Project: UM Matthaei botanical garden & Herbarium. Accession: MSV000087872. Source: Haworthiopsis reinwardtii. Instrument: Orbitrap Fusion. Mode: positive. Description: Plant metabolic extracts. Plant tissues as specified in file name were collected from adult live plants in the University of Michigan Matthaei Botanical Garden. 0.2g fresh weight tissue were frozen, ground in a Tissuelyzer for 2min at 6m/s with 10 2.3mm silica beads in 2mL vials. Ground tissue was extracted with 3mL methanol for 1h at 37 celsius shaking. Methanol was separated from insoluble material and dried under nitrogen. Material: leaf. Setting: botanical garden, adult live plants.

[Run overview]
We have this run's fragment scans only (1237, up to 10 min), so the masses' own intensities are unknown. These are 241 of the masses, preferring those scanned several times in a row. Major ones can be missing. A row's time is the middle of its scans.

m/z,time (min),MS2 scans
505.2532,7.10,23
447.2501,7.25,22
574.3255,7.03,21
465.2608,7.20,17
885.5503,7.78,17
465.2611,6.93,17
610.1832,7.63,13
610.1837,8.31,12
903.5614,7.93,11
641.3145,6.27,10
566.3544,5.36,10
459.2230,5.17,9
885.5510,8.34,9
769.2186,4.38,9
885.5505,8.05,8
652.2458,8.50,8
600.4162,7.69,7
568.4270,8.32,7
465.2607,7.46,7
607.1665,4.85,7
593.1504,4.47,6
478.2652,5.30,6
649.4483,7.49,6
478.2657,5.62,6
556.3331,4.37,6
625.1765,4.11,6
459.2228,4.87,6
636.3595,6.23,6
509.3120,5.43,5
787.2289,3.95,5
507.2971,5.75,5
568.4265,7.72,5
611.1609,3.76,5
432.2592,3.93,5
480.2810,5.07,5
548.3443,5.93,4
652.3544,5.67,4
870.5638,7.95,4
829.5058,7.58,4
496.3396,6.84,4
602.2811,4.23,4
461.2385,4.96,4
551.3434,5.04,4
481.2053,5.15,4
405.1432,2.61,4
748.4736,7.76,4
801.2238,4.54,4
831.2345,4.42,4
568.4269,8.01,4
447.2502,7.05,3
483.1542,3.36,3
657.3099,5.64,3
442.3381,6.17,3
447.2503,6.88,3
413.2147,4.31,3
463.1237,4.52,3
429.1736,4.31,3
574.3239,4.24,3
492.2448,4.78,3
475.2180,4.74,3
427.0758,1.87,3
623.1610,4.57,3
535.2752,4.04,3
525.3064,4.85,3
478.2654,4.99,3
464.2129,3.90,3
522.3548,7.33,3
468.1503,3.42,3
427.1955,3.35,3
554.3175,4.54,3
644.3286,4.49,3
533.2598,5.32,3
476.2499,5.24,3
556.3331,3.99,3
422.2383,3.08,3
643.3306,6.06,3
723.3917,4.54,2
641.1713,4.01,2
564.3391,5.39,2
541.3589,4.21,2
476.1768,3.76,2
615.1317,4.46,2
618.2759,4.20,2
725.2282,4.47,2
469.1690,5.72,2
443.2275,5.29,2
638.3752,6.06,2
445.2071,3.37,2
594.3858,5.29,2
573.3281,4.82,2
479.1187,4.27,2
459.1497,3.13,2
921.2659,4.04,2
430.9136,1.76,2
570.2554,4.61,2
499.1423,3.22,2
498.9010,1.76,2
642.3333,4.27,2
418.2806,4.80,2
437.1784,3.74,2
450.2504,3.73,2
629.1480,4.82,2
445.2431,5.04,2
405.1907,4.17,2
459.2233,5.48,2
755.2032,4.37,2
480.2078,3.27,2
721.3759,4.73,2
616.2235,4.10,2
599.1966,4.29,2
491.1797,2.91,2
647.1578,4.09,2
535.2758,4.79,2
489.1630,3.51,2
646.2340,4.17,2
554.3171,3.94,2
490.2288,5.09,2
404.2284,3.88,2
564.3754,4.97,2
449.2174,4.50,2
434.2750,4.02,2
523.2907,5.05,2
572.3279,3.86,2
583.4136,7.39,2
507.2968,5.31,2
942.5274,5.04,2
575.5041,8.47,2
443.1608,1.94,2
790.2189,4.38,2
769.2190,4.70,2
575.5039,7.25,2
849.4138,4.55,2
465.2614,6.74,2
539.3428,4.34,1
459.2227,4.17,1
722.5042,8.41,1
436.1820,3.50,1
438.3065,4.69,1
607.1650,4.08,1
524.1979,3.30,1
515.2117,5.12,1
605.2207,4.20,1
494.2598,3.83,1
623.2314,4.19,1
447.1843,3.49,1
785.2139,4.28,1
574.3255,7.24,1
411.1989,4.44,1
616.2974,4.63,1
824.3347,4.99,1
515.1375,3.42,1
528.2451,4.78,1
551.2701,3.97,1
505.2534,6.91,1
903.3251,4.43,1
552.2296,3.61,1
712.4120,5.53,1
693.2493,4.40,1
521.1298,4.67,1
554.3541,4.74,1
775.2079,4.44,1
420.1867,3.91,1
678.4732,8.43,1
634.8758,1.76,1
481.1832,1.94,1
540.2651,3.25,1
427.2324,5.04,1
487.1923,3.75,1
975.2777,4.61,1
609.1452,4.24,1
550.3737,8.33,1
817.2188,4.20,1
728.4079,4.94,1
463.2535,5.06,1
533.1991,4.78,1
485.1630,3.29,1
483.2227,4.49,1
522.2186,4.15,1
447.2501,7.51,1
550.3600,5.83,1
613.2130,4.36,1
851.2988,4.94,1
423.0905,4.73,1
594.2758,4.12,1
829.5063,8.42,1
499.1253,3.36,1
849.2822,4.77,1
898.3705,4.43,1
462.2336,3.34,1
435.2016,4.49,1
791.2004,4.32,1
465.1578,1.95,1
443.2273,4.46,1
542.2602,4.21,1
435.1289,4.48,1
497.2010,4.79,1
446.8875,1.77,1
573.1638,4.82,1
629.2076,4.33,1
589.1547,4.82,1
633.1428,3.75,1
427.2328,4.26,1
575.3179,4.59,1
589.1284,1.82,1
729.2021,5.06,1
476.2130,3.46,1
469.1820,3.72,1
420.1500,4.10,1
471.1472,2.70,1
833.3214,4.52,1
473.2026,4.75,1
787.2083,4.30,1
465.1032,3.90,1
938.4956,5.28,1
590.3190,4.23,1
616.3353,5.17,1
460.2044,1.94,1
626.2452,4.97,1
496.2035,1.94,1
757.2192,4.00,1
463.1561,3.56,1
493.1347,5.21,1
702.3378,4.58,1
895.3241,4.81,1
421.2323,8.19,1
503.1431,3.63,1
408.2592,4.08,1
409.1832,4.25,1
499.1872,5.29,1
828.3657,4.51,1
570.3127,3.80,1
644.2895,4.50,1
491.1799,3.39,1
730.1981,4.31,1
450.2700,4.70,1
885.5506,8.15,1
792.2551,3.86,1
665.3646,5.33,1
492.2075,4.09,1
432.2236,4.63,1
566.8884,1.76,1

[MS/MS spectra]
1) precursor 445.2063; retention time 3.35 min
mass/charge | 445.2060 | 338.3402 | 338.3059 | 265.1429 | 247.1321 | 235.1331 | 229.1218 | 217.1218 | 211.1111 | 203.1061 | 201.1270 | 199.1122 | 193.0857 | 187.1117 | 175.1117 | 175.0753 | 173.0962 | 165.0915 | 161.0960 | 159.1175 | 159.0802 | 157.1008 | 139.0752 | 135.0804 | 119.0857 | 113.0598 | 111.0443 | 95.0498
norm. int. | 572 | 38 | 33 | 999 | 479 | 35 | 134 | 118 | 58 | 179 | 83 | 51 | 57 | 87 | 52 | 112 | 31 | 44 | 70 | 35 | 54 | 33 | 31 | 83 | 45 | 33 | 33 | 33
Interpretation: C21H32O10, [M+H]+: CC(C=CC1(O)C2(C)COC1(C)CC(OC1OC(CO)C(O)C(O)C1O)C2)=CC(=O)O or an isomer (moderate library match).
Annotated peaks:
111.0443 = C6H7O2+
187.1117 = C13H15O+
193.0857 = C11H13O3+
199.1122 = C14H15O+
211.1111 = C15H15O+
217.1218 = C14H17O2+
229.1218 = C15H17O2+
235.1331 = C14H19O3+
247.1321 = C15H19O3+
265.1429 = C15H21O4+
445.2060 = precursor

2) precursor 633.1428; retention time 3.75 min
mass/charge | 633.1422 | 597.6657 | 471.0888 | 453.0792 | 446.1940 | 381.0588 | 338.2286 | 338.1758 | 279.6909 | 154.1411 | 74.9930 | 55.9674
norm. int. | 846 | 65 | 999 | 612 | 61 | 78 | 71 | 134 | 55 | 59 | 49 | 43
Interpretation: Tentatively Lutonarin, O=c1cc(-c2ccc(O)c(O)c2)oc2cc(OC3OC(CO)C(O)C(O)C3O)c(C3OC(CO)C(O)C(O)C3O)c(O)c12 or a related isomer (C27H30O16, [M+Na]+). Confidence 0.52.
Annotated peaks:
381.0588 = C18H14NaO8+
453.0792 = C21H18NaO10+
471.0888 = C21H20NaO11+
633.1422 = precursor
Chance of each structure for C27H30O16 [M+Na]+:
Lutonarin, O=c1cc(-c2ccc(O)c(O)c2)oc2cc(OC3OC(CO)C(O)C(O)C3O)c(C3OC(CO)C(O)C(O)C3O)c(O)c12 (0.19)
Meloside L, O=c1cc(-c2ccc(O)c(O)c2)oc2cc(O)c(C3OC(CO)C(O)C(O)C3OC3OC(CO)C(O)C(O)C3O)c(O)c12 (0.06)
2''-O-Galactopyranosylorientin, O=c1cc(-c2ccc(O)c(O)c2)oc2c(C3OC(CO)C(O)C(O)C3OC3OC(CO)C(O)C(O)C3O)c(O)cc(O)c12 (0.04)
other (0.71)

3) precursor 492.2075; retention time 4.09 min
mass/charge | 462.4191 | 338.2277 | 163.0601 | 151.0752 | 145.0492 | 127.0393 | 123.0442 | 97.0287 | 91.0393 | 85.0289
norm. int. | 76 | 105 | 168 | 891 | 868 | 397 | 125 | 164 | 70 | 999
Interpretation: [M+NH4]+ of C21H30O12; probably C=CCc1ccc(OC2OC(COC3OC(CO)C(O)C(O)C3O)C(O)C(O)C2O)c(O)c1 or a near isomer. Confidence 0.82.
Annotated peaks:
85.0289 = C4H5O2+
91.0393 = C3H7O3+
97.0287 = C5H5O2+
123.0442 = C7H7O2+
127.0393 = C6H7O3+
145.0492 = C6H9O4+
151.0752 = C9H11O2+
163.0601 = C6H11O5+

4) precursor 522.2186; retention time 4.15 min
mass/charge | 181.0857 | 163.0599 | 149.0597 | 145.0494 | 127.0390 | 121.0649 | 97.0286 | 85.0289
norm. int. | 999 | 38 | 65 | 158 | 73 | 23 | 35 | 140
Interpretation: Tentatively C=CCc1cc(OC)c(OC2OC(CO)C(O)C(O)C2O)c(OC2OC(CO)C(O)C(O)C2O)c1 or a related isomer (C22H32O13, [M+NH4]+). Confidence 0.51. Class: Organooxygen compounds.
Annotated peaks:
85.0289 = C4H5O2+
127.0390 = C6H7O3+
145.0494 = C6H9O4+
149.0597 = C9H9O2+
181.0857 = C10H13O3+

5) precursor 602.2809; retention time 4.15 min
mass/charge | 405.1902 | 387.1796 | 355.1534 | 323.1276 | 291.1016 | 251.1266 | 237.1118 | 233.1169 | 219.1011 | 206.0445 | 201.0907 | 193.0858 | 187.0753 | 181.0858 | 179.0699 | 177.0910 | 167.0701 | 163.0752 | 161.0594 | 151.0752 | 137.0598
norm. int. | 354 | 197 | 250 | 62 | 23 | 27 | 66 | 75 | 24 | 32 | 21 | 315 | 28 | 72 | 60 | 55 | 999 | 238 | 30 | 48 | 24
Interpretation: Tentatively COc1cc(CC(CO)C(COC2OC(CO)C(O)C(O)C2O)Cc2cc(OC)c(O)c(OC)c2)cc(OC)c1O or a related isomer (C28H40O13, [M+NH4]+). Confidence 0.51. Class: Lignan glycosides.
Annotated peaks:
151.0752 = C9H11O2+
163.0752 = C10H11O2+
167.0701 = C9H11O3+
177.0910 = C11H13O2+
179.0699 = C10H11O3+
181.0858 = C10H13O3+
193.0858 = C11H13O3+
233.1169 = C14H17O3+
237.1118 = C13H17O4+
323.1276 = C20H19O4+
405.1902 = C22H29O7+
Chance of each structure for C28H40O13 [M+NH4]+:
COc1cc(CC(CO)C(COC2OC(CO)C(O)C(O)C2O)Cc2cc(OC)c(O)c(OC)c2)cc(OC)c1O (0.23)
COCC(Cc1cc(OC)c(O)c(OC)c1)C(COC1OC(CO)C(O)C(O)C1O)Cc1cc(O)c(O)c(OC)c1 (0.04)
COc1cc(CC(CO)C(CO)Cc2cc(OC)c(OC3OC(CO)C(O)C(O)C3O)c(OC)c2)cc(OC)c1O (0.03)
other (0.70)

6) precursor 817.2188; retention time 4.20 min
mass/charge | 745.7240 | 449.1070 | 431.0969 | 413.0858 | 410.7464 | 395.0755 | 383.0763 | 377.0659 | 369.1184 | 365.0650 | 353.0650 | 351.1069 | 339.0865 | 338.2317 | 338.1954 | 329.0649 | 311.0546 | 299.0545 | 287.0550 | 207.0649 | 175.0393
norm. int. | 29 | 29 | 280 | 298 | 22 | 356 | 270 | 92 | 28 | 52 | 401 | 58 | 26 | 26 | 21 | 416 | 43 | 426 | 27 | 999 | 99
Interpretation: Tentatively 7-O-(6-sinapoylglucosyl)isoorientin, COc1cc(C=CC(=O)OCC2OC(Oc3cc4oc(-c5ccc(O)c(O)c5)cc(=O)c4c(O)c3C3OC(CO)C(O)C(O)C3O)C(O)C(O)C2O)cc(OC)c1O or a related isomer (C38H40O20, [M+H]+). Confidence 0.53.
Annotated peaks:
175.0393 = C10H7O3+
207.0649 = C11H11O4+
299.0545 = C16H11O6+
311.0546 = C17H11O6+
329.0649 = C17H13O7+
351.1069 = C17H19O8+
353.0650 = C19H13O7+
365.0650 = C20H13O7+
377.0659 = C21H13O7+
383.0763 = C20H15O8+
395.0755 = C21H15O8+
413.0858 = C21H17O9+
431.0969 = C21H19O10+
Chance of each structure for C38H40O20 [M+H]+:
7-O-(6-sinapoylglucosyl)isoorientin, COc1cc(C=CC(=O)OCC2OC(Oc3cc4oc(-c5ccc(O)c(O)c5)cc(=O)c4c(O)c3C3OC(CO)C(O)C(O)C3O)C(O)C(O)C2O)cc(OC)c1O (0.27)
other (0.73)

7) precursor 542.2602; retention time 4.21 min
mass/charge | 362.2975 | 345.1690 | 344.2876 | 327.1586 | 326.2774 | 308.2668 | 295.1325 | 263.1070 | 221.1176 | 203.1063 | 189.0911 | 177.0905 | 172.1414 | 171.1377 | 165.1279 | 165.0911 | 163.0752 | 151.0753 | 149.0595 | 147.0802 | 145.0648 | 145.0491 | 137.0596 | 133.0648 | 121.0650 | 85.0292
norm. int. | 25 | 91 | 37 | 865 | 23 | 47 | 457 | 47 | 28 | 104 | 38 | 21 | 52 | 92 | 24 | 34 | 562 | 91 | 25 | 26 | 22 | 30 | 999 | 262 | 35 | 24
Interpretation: Tentatively Secoisolariciresinol monoglucoside, COc1cc(CC(CO)C(COC2OC(CO)C(O)C(O)C2O)Cc2ccc(O)c(OC)c2)ccc1O or a related isomer (C26H36O11, [M+NH4]+). Confidence 0.51.
Annotated peaks:
133.0648 = C9H9O+
137.0596 = C8H9O2+
151.0753 = C9H11O2+
163.0752 = C10H11O2+
171.1377 = C10H19O2+
203.1063 = C13H15O2+
263.1070 = C18H15O2+
295.1325 = C19H19O3+
345.1690 = C20H25O5+

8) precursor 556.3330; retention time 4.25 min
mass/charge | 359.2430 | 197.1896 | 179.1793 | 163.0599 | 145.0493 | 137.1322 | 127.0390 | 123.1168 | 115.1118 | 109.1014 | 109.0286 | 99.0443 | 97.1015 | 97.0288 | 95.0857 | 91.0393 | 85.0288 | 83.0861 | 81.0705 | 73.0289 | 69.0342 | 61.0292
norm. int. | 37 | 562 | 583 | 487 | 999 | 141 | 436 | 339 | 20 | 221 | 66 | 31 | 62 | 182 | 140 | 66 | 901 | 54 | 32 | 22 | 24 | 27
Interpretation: Tentatively CC(CCC1C(C)CC(OC2OC(CO)C(O)C(O)C2O)CC1(C)C)OC1OC(CO)C(O)C(O)C1O or a related isomer (C25H46O12, [M+NH4]+). Confidence 0.51.
Annotated peaks:
83.0861 = C6H11+
85.0288 = C4H5O2+
91.0393 = C3H7O3+
95.0857 = C7H11+
97.0288 = C5H5O2+
97.1015 = C7H13+
109.0286 = C6H5O2+
109.1014 = C8H13+
123.1168 = C9H15+
127.0390 = C6H7O3+
137.1322 = C10H17+
145.0493 = C6H9O4+
163.0599 = C6H11O5+
179.1793 = C13H23+
197.1896 = C13H25O+

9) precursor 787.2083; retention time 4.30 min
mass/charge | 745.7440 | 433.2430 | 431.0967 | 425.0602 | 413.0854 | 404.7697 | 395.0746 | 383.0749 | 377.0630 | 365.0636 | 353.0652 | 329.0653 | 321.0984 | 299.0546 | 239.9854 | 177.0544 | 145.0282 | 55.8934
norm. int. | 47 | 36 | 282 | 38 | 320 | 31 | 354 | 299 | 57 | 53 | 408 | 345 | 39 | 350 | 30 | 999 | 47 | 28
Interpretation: COc1cc(C=CC(=O)OCC2OC(OC3C(c4c(O)cc5oc(-c6ccc(O)c(O)c6)cc(=O)c5c4O)OC(CO)C(O)C3O)C(O)C(O)C2O)ccc1O or a close isomer (C37H38O19, [M+H]+). Confidence 0.96. Class: Flavonoids.
Annotated peaks:
145.0282 = C9H5O2+
177.0544 = C10H9O3+
299.0546 = C16H11O6+
329.0653 = C17H13O7+
353.0652 = C19H13O7+
383.0749 = C20H15O8+
395.0746 = C21H15O8+
413.0854 = C21H17O9+
431.0967 = C21H19O10+
Chance of each structure for C37H38O19 [M+H]+:
COc1cc(C=CC(=O)OCC2OC(OC3C(c4c(O)cc5oc(-c6ccc(O)c(O)c6)cc(=O)c5c4O)OC(CO)C(O)C3O)C(O)C(O)C2O)ccc1O (0.19)
7-O-(6-feruoylglucosyl)isoorientin, COc1cc(C=CC(=O)OCC2OC(Oc3cc4oc(-c5ccc(O)c(O)c5)cc(=O)c4c(O)c3C3OC(CO)C(O)C(O)C3O)C(O)C(O)C2O)ccc1O (0.08)
other (0.73)

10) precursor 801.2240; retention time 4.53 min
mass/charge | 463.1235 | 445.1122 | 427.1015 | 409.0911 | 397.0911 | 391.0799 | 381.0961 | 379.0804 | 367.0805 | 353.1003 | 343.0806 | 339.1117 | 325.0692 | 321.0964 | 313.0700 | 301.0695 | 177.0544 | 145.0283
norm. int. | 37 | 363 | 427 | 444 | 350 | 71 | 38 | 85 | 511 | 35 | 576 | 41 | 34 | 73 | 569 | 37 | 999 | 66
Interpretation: isoscoparin 2''-[6-(E)-feruloylglucoside], COc1cc(C=CC(=O)OCC2OC(OC3C(c4c(O)cc5oc(-c6ccc(O)c(OC)c6)cc(=O)c5c4O)OC(CO)C(O)C3O)C(O)C(O)C2O)ccc1O or a close isomer (C38H40O19, [M+H]+). Confidence 0.97.
Annotated peaks:
145.0283 = C9H5O2+
177.0544 = C10H9O3+
313.0700 = C17H13O6+
321.0964 = C16H17O7+
343.0806 = C18H15O7+
367.0805 = C20H15O7+
379.0804 = C21H15O7+
391.0799 = C22H15O7+
397.0911 = C21H17O8+
409.0911 = C22H17O8+
427.1015 = C22H19O9+
445.1122 = C22H21O10+

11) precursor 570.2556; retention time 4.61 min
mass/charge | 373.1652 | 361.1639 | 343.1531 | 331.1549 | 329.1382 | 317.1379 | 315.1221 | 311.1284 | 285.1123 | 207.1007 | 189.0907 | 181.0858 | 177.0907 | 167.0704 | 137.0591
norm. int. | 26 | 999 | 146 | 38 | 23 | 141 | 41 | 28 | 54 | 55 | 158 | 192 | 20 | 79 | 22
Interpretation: Tentatively COc1cc(C2Oc3c(OC)cc(CCCO)cc3C2COC2OC(CO)C(O)C(O)C2O)cc(OC)c1O or a related isomer (C27H36O12, [M+NH4]+). Confidence 0.52.
Annotated peaks:
167.0704 = C9H11O3+
181.0858 = C10H13O3+
189.0907 = C12H13O2+
207.1007 = C12H15O3+
285.1123 = C17H17O4+
315.1221 = C18H19O5+
317.1379 = C18H21O5+
343.1531 = C20H23O5+
361.1639 = C20H25O6+

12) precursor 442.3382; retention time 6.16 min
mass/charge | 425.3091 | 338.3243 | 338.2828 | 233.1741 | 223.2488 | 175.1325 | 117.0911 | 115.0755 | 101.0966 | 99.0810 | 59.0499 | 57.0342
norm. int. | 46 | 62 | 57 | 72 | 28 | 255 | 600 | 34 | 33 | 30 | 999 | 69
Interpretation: Likely PPG (7), CC(O)COC(C)COC(C)COC(C)COC(C)COC(C)COC(C)CO (C21H44O8, [M+NH4]+). Confidence 0.86.
Annotated peaks:
57.0342 = C3H5O+
59.0499 = C3H7O+
117.0911 = C6H13O2+
175.1325 = C9H19O3+
233.1741 = C12H25O4+
425.3091 = C21H45O8+ (loss of NH3)
Chance of each structure for C21H44O8 [M+NH4]+:
PPG (7), CC(O)COC(C)COC(C)COC(C)COC(C)COC(C)COC(C)CO (0.86)
CC(O)COCC(C)OCC(C)OCC(C)OCC(C)OCC(C)OCC(C)O (0.03)
other (0.11)

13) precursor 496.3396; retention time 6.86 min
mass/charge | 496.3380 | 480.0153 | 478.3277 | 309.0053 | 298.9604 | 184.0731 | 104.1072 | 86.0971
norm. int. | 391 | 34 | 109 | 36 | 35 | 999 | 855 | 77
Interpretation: LPC 16:0, C24H50NO7P, [M+H]+; lysophosphatidylcholine by its class-specific fragments.
Annotated peaks:
86.0971 = C5H12N+
104.1072 = C5H14NO+
184.0731 = C5H15NO4P+
478.3277 = C24H49NO6P+ (loss of H2O)
496.3380 = precursor

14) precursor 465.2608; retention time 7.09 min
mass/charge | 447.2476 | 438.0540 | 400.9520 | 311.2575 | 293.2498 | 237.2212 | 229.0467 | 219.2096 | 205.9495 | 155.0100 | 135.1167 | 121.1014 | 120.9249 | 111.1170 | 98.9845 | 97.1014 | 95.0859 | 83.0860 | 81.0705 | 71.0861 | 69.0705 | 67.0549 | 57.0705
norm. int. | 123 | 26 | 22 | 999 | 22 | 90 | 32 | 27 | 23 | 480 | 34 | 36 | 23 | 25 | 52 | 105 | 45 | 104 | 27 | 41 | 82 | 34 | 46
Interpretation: A weak lead: LPG 16:1, C22H43O9P, [M+H-H2O]+. Confidence 0.61.
Annotated peaks:
57.0705 = C4H9+
69.0705 = C5H9+
71.0861 = C5H11+
83.0860 = C6H11+
95.0859 = C7H11+
97.1014 = C7H13+
98.9845 = H4O4P+
155.0100 = C3H8O5P+
237.2212 = C16H29O+
311.2575 = C19H35O3+

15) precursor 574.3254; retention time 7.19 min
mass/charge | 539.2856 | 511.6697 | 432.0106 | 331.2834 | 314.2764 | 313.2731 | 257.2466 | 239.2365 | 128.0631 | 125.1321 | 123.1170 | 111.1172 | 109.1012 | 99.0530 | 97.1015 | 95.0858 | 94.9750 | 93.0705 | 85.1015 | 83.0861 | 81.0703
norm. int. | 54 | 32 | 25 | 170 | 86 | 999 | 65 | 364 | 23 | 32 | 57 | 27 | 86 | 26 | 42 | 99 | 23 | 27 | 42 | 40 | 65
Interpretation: A weak lead: SQMG 16:0, C25H48O11S, [M+NH4]+. Confidence 0.59.
Annotated peaks:
81.0703 = C6H9+
85.1015 = C6H13+
95.0858 = C7H11+
97.1015 = C7H13+
109.1012 = C8H13+
123.1170 = C9H15+
239.2365 = C16H31O+
257.2466 = C16H33O2+
313.2731 = C19H37O3+
331.2834 = C19H39O4+

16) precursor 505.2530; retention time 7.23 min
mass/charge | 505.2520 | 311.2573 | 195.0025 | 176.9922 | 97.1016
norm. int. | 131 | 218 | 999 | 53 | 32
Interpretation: C22H43NaO9P+; most likely C22H43O9P as [M+Na]+. No structure assigned. Confidence 0.99. Class: Glycerophospholipids.
Annotated peaks:
176.9922 = C3H7NaO5P+
195.0025 = C3H9NaO6P+
505.2520 = precursor

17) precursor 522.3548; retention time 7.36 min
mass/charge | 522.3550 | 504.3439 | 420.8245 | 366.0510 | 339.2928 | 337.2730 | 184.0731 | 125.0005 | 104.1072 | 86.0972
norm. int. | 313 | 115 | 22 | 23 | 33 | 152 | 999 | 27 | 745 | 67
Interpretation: LPC 18:1, C26H52NO7P, [M+H]+; lysophosphatidylcholine by its class-specific fragments.
Annotated peaks:
86.0972 = C5H12N+
104.1072 = C5H14NO+
184.0731 = C5H15NO4P+
337.2730 = C21H37O3+
504.3439 = C26H51NO6P+ (loss of H2O)
522.3550 = precursor

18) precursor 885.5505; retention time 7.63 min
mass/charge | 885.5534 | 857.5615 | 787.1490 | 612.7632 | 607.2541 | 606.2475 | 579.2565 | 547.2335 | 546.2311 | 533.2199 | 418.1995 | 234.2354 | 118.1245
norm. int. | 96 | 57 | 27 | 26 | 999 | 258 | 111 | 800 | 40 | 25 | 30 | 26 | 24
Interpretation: Tentatively Pheophytin-b, C=Cc1c(C)c2cc3nc(c4c5[nH]c(cc6nc(cc1[nH]2)C(C=O)=C6CC)c(C)c5C(=O)C4C(=O)OC)C(CCC(=O)OCC=C(C)CCCC(C)CCCC(C)CCCC(C)C)C3C or a related isomer (C55H72N4O6, [M+H]+). Confidence 0.67.
Annotated peaks:
547.2335 = C33H31N4O4+
606.2475 = C35H34N4O6+•
607.2541 = C35H35N4O6+
857.5615 = C54H73N4O5+ (loss of CO)
885.5534 = precursor

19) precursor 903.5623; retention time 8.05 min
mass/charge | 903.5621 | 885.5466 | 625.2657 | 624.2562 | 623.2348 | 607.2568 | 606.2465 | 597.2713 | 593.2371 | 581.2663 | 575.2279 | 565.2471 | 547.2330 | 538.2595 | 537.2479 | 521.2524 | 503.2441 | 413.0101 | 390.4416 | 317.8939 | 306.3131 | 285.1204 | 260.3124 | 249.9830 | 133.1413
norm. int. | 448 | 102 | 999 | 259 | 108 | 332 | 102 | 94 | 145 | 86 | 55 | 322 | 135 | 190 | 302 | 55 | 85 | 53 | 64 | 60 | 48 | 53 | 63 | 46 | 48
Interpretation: Tentatively C=Cc1c(C)c2cc3nc(c4c5nc(cc6[nH]c(cc1[nH]2)c(C)c6CC)C(C)=C5C(=O)OC4(O)C(=O)OC)C(CCC(=O)OCC=C(C)CCCC(C)CCCC(C)CCCC(C)C)C3C or a related isomer (C55H74N4O7, [M+H]+). Confidence 0.60.
Annotated peaks:
285.1204 = C11H17N4O5+
521.2524 = C31H37O7+
538.2595 = C34H36NO5+
547.2330 = C33H31N4O4+
565.2471 = C33H33N4O5+
575.2279 = C34H31N4O5+
581.2663 = C35H37N2O6+
593.2371 = C34H33N4O6+
597.2713 = C34H37N4O6+
606.2465 = C37H36NO7+
607.2568 = C35H35N4O6+
624.2562 = C35H36N4O7+•
625.2657 = C35H37N4O7+
903.5621 = precursor

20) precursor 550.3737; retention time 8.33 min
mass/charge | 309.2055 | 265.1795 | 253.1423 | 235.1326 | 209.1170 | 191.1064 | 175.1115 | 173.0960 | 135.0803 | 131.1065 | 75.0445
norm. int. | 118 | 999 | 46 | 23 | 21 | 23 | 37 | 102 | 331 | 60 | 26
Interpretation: Tentatively CCCCOCCOCC(O)COc1ccc(C(C)(C)c2ccc(OCC(O)COCCCC)cc2)cc1 (C31H48O7, [M+NH4]+). Confidence 0.65. Class: Benzene and substituted derivatives.
Annotated peaks:
131.1065 = C7H15O2+
135.0803 = C9H11O+
173.0960 = C12H13O+
265.1795 = C16H25O3+
309.2055 = C18H29O4+
Chance of each structure for C31H48O7 [M+NH4]+:
CCCCOCCOCC(O)COc1ccc(C(C)(C)c2ccc(OCC(O)COCCCC)cc2)cc1 (0.65)
CC(C)COCCOCC(O)COc1ccc(C(C)(C)c2ccc(OCC(O)COCC(C)C)cc2)cc1 (in silico) (0.03)
other (0.32)

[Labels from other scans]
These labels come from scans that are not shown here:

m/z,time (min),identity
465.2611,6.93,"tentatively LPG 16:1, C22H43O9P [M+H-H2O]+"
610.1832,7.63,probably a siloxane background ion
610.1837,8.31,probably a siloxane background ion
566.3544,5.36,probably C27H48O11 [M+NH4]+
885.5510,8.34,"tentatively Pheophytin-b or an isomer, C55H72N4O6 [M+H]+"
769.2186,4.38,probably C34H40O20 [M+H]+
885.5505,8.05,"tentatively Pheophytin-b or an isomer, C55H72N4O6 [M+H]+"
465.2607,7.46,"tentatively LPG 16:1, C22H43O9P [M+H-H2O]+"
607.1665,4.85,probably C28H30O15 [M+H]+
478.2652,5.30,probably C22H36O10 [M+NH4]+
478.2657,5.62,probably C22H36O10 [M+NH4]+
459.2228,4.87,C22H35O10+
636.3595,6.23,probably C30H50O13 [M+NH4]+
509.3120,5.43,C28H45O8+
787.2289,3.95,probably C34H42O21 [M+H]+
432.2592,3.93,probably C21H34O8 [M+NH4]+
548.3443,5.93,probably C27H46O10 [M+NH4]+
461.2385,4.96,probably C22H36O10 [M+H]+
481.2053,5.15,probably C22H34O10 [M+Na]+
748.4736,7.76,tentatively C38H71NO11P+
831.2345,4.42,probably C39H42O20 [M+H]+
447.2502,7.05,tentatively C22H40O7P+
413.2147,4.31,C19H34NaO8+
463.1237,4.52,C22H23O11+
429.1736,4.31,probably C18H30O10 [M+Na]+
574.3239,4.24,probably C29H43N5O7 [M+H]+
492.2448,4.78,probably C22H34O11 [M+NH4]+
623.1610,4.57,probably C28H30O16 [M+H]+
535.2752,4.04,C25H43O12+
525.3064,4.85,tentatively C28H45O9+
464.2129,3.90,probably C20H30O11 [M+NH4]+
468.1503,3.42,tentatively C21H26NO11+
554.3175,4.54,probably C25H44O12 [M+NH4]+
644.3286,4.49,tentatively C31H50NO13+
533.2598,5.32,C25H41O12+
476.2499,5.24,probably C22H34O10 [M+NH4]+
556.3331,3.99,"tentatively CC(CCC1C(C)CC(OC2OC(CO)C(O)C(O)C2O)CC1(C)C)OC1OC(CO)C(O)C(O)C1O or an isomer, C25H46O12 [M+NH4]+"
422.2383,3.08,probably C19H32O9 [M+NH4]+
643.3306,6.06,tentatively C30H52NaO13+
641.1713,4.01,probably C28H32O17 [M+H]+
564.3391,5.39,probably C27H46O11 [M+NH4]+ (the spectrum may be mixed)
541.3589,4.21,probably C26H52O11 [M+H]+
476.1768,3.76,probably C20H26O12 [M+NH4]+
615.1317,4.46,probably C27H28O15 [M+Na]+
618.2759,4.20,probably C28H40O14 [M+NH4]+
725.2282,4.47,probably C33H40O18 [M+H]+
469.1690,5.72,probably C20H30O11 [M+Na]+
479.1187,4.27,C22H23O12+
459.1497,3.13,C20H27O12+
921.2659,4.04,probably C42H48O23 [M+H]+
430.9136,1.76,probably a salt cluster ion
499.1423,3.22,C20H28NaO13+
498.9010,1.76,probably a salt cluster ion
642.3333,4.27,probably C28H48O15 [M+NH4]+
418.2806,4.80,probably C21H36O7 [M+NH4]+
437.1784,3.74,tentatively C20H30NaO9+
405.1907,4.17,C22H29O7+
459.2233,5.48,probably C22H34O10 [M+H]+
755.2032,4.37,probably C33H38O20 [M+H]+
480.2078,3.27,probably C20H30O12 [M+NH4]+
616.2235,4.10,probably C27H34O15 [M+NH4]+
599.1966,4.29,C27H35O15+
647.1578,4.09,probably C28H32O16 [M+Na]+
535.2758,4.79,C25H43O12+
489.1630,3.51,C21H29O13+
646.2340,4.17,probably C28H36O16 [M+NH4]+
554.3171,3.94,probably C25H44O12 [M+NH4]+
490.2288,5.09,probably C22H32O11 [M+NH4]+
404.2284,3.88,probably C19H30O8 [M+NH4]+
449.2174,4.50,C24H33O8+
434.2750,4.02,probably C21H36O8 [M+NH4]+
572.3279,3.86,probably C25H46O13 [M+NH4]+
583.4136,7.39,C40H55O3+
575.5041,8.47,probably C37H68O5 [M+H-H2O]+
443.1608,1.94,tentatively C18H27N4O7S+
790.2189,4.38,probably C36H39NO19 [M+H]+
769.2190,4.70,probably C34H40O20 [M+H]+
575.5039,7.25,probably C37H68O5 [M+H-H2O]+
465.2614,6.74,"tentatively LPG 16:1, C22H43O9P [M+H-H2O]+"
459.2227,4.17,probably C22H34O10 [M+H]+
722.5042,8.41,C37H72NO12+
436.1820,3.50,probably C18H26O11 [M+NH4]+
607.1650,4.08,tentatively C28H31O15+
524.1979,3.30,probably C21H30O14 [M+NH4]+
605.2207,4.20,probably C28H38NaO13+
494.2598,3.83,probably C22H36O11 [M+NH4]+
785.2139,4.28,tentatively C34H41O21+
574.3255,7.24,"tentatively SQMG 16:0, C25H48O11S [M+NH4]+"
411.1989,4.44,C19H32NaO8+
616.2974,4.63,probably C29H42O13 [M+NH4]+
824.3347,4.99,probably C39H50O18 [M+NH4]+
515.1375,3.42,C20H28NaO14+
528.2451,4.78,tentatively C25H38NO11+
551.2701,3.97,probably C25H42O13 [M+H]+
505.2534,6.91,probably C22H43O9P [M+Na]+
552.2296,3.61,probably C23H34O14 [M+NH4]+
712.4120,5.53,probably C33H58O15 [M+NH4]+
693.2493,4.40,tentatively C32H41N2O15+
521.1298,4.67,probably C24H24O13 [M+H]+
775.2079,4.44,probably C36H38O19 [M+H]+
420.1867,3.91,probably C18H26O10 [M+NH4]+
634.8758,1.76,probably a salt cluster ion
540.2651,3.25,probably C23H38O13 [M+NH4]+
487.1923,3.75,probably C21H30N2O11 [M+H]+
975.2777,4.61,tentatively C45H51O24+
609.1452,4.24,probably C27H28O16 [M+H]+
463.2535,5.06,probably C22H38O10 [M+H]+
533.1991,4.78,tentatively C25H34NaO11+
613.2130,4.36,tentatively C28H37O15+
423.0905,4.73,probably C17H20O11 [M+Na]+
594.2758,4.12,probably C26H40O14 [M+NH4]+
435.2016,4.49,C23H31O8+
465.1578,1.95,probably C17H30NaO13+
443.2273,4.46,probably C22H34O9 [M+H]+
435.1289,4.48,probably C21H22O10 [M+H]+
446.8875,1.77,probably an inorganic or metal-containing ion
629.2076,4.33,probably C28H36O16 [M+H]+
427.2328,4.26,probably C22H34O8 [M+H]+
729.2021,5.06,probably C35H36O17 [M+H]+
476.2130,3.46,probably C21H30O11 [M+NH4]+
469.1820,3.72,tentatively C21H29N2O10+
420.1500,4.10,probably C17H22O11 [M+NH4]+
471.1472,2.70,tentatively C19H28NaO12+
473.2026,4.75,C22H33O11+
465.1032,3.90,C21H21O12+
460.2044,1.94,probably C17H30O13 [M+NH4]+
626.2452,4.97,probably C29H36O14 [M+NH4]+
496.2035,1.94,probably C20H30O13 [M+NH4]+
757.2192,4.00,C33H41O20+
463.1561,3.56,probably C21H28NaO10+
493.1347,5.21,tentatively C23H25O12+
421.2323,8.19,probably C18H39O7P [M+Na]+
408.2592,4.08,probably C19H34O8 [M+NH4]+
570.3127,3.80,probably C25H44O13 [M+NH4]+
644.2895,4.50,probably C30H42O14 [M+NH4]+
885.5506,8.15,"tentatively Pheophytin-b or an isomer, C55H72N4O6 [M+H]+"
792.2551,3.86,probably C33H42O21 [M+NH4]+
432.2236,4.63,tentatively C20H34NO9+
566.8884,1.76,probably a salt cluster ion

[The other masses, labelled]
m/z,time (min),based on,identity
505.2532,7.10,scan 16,probably C22H43O9P [M+Na]+
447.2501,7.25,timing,probably [M+H-2H2O]+ of the molecule that gives 465.2608 (tentatively LPG 16:1)
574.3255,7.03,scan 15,"tentatively SQMG 16:0, C25H48O11S [M+NH4]+"
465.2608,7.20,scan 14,"tentatively LPG 16:1, C22H43O9P [M+H-H2O]+"
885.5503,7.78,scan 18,"tentatively Pheophytin-b or an isomer, C55H72N4O6 [M+H]+"
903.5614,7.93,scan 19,"tentatively C=Cc1c(C)c2cc3nc(c4c5nc(cc6[nH]c(cc1[nH]2)c(C)c6CC)C(C)=C5C(=O)OC4(O)C(=O)OC)C(CCC(=O)OCC=C(C)CCCC(C)CCCC(C)CCCC(C)C)C3C or an isomer, C55H74N4O7 [M+H]+"
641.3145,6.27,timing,probably [M+Na]+ of the molecule that gives 636.3595 (C30H50O13)
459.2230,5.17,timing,probably [M+H]+ of the molecule that gives 476.2499 (C22H34O10)
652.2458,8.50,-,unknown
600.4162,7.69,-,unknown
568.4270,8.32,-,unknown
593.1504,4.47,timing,probably [M+H]+ of the molecule that gives 615.1317 (C27H28O15)
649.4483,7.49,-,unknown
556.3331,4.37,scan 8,"tentatively CC(CCC1C(C)CC(OC2OC(CO)C(O)C(O)C2O)CC1(C)C)OC1OC(CO)C(O)C(O)C1O or an isomer, C25H46O12 [M+NH4]+"
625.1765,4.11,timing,probably [M+H]+ of the molecule that gives 647.1578 (C28H32O16)
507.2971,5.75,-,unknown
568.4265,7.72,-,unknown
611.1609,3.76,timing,probably [M+H]+ of the molecule that gives 633.1428 (tentatively Lutonarin or an isomer)
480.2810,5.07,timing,probably [M+NH4]+ of the molecule that gives 463.2535 (C22H38O10)
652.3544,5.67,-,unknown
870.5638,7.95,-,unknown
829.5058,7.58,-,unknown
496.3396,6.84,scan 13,"LPC 16:0, C24H50NO7P [M+H]+"
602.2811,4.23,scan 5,"tentatively COc1cc(CC(CO)C(COC2OC(CO)C(O)C(O)C2O)Cc2cc(OC)c(O)c(OC)c2)cc(OC)c1O or an isomer, C28H40O13 [M+NH4]+"
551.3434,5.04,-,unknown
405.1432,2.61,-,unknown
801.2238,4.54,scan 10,"isoscoparin 2''-[6-(E)-feruloylglucoside] or an isomer, C38H40O19 [M+H]+"
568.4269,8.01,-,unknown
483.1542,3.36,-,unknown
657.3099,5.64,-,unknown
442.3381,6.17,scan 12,"likely PPG (7), C21H44O8 [M+NH4]+, usually a lab contaminant"
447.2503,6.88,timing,probably [M+H-2H2O]+ of the molecule that gives 465.2611 (tentatively LPG 16:1)
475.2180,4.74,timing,probably [M+H]+ of the molecule that gives 492.2448 (C22H34O11)
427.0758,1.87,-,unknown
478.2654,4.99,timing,probably [M+NH4]+ of the molecule that gives 461.2385 (C22H36O10)
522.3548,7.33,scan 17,"LPC 18:1, C26H52NO7P [M+H]+"
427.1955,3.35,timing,probably [M+H-H2O]+ of the molecule that gives 445.2071 (C21H32O10)
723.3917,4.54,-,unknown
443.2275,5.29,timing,probably [M+H-H2O]+ of the molecule that gives 478.2652 (C22H36O10)
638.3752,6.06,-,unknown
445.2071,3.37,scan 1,"tentatively CC(C=CC1(O)C2(C)COC1(C)CC(OC1OC(CO)C(O)C(O)C1O)C2)=CC(=O)O or an isomer, C21H32O10 [M+H]+"
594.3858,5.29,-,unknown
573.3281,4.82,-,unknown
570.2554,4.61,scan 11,"tentatively COc1cc(C2Oc3c(OC)cc(CCCO)cc3C2COC2OC(CO)C(O)C(O)C2O)cc(OC)c1O or an isomer, C27H36O12 [M+NH4]+"
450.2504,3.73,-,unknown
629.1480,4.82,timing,probably [M+Na]+ of the molecule that gives 607.1665 (C28H30O15)
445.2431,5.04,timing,probably [M+H-H2O]+ of the molecule that gives 463.2535 (C22H38O10)
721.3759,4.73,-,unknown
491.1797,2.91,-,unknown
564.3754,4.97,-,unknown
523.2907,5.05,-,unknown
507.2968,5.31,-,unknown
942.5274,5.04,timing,probably [2M+NH4]+ of the molecule that gives 463.2535 (C22H38O10)
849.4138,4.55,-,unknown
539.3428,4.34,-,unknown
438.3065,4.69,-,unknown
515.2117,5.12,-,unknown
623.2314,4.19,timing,probably [M+Na]+ of the molecule that gives 618.2759 (C28H40O14)
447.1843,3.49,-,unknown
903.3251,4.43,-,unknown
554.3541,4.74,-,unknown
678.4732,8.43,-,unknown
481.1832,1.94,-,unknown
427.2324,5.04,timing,probably [M+H-2H2O]+ of the molecule that gives 463.2535 (C22H38O10)
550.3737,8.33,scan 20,"tentatively CCCCOCCOCC(O)COc1ccc(C(C)(C)c2ccc(OCC(O)COCCCC)cc2)cc1, C31H48O7 [M+NH4]+, usually a lab contaminant"
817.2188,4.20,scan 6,"tentatively 7-O-(6-sinapoylglucosyl)isoorientin or an isomer, C38H40O20 [M+H]+"
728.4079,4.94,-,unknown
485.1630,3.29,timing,probably [M+Na]+ of the molecule that gives 480.2078 (C20H30O12)
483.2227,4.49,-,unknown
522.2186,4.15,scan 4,"tentatively C=CCc1cc(OC)c(OC2OC(CO)C(O)C(O)C2O)c(OC2OC(CO)C(O)C(O)C2O)c1 or an isomer, C22H32O13 [M+NH4]+"
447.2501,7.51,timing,probably [M+H-2H2O]+ of the molecule that gives 465.2607 (tentatively LPG 16:1)
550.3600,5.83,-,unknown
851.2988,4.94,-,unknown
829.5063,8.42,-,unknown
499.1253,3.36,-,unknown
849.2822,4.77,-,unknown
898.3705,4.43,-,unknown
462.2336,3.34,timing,probably [M+NH4]+ of the molecule that gives 445.2071 (C21H32O10)
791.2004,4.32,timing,probably [M+Na]+ of the molecule that gives 769.2186 (C34H40O20)
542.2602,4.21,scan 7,"tentatively Secoisolariciresinol monoglucoside or an isomer, C26H36O11 [M+NH4]+"
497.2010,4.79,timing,probably [M+Na]+ of the molecule that gives 492.2448 (C22H34O11)
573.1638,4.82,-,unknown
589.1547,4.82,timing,probably [M+H-H2O]+ of the molecule that gives 607.1665 (C28H30O15)
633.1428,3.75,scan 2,"tentatively Lutonarin or an isomer, C27H30O16 [M+Na]+"
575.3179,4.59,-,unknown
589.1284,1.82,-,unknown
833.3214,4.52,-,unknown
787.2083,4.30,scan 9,"COc1cc(C=CC(=O)OCC2OC(OC3C(c4c(O)cc5oc(-c6ccc(O)c(O)c6)cc(=O)c5c4O)OC(CO)C(O)C3O)C(O)C(O)C2O)ccc1O or an isomer, C37H38O19 [M+H]+"
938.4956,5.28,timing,probably [2M+NH4]+ of the molecule that gives 478.2652 (C22H36O10)
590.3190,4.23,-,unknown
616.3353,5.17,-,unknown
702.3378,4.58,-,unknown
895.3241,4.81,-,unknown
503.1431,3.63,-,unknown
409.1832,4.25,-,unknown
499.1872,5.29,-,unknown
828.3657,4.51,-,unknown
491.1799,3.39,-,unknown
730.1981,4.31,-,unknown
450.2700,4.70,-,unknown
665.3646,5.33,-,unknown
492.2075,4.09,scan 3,"likely C=CCc1ccc(OC2OC(COC3OC(CO)C(O)C(O)C3O)C(O)C(O)C2O)c(O)c1 or an isomer, C21H30O12 [M+NH4]+"

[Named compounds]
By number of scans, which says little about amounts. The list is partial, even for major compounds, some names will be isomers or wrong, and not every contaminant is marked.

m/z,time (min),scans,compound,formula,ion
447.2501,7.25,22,tentatively LPG 16:1,C22H43O9P,probably [M+H-2H2O]+
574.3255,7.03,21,tentatively SQMG 16:0,C25H48O11S,[M+NH4]+
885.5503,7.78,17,tentatively Pheophytin-b or an isomer,C55H72N4O6,[M+H]+
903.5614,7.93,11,tentatively C=Cc1c(C)c2cc3nc(c4c5nc(cc6[nH]c(cc1[nH]2)c(C)c6CC)C(C)=C5C(=O)OC4(O)C(=O)OC)C(CCC(=O)OCC=C(C)CCCC(C)CCCC(C)CCCC(C)C)C3C or an isomer,C55H74N4O7,[M+H]+
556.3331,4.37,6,tentatively CC(CCC1C(C)CC(OC2OC(CO)C(O)C(O)C2O)CC1(C)C)OC1OC(CO)C(O)C(O)C1O or an isomer,C25H46O12,[M+NH4]+
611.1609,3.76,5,tentatively Lutonarin or an isomer,C27H30O16,probably [M+H]+
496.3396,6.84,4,LPC 16:0,C24H50NO7P,[M+H]+
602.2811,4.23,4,tentatively COc1cc(CC(CO)C(COC2OC(CO)C(O)C(O)C2O)Cc2cc(OC)c(O)c(OC)c2)cc(OC)c1O or an isomer,C28H40O13,[M+NH4]+
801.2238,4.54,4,isoscoparin 2''-[6-(E)-feruloylglucoside] or an isomer,C38H40O19,[M+H]+
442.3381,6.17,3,"likely PPG (7), usually a lab contaminant",C21H44O8,[M+NH4]+
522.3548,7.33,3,LPC 18:1,C26H52NO7P,[M+H]+
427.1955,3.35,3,tentatively CC(C=CC1(O)C2(C)COC1(C)CC(OC1OC(CO)C(O)C(O)C1O)C2)=CC(=O)O or an isomer,C21H32O10,probably [M+H-H2O]+
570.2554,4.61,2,tentatively COc1cc(C2Oc3c(OC)cc(CCCO)cc3C2COC2OC(CO)C(O)C(O)C2O)cc(OC)c1O or an isomer,C27H36O12,[M+NH4]+
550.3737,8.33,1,"tentatively CCCCOCCOCC(O)COc1ccc(C(C)(C)c2ccc(OCC(O)COCCCC)cc2)cc1, usually a lab contaminant",C31H48O7,[M+NH4]+
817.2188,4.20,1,tentatively 7-O-(6-sinapoylglucosyl)isoorientin or an isomer,C38H40O20,[M+H]+
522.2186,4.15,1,tentatively C=CCc1cc(OC)c(OC2OC(CO)C(O)C(O)C2O)c(OC2OC(CO)C(O)C(O)C2O)c1 or an isomer,C22H32O13,[M+NH4]+
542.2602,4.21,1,tentatively Secoisolariciresinol monoglucoside or an isomer,C26H36O11,[M+NH4]+
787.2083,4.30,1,COc1cc(C=CC(=O)OCC2OC(OC3C(c4c(O)cc5oc(-c6ccc(O)c(O)c6)cc(=O)c5c4O)OC(CO)C(O)C3O)C(O)C(O)C2O)ccc1O or an isomer,C37H38O19,[M+H]+
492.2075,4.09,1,likely C=CCc1ccc(OC2OC(COC3OC(CO)C(O)C(O)C3O)C(O)C(O)C2O)c(O)c1 or an isomer,C21H30O12,[M+NH4]+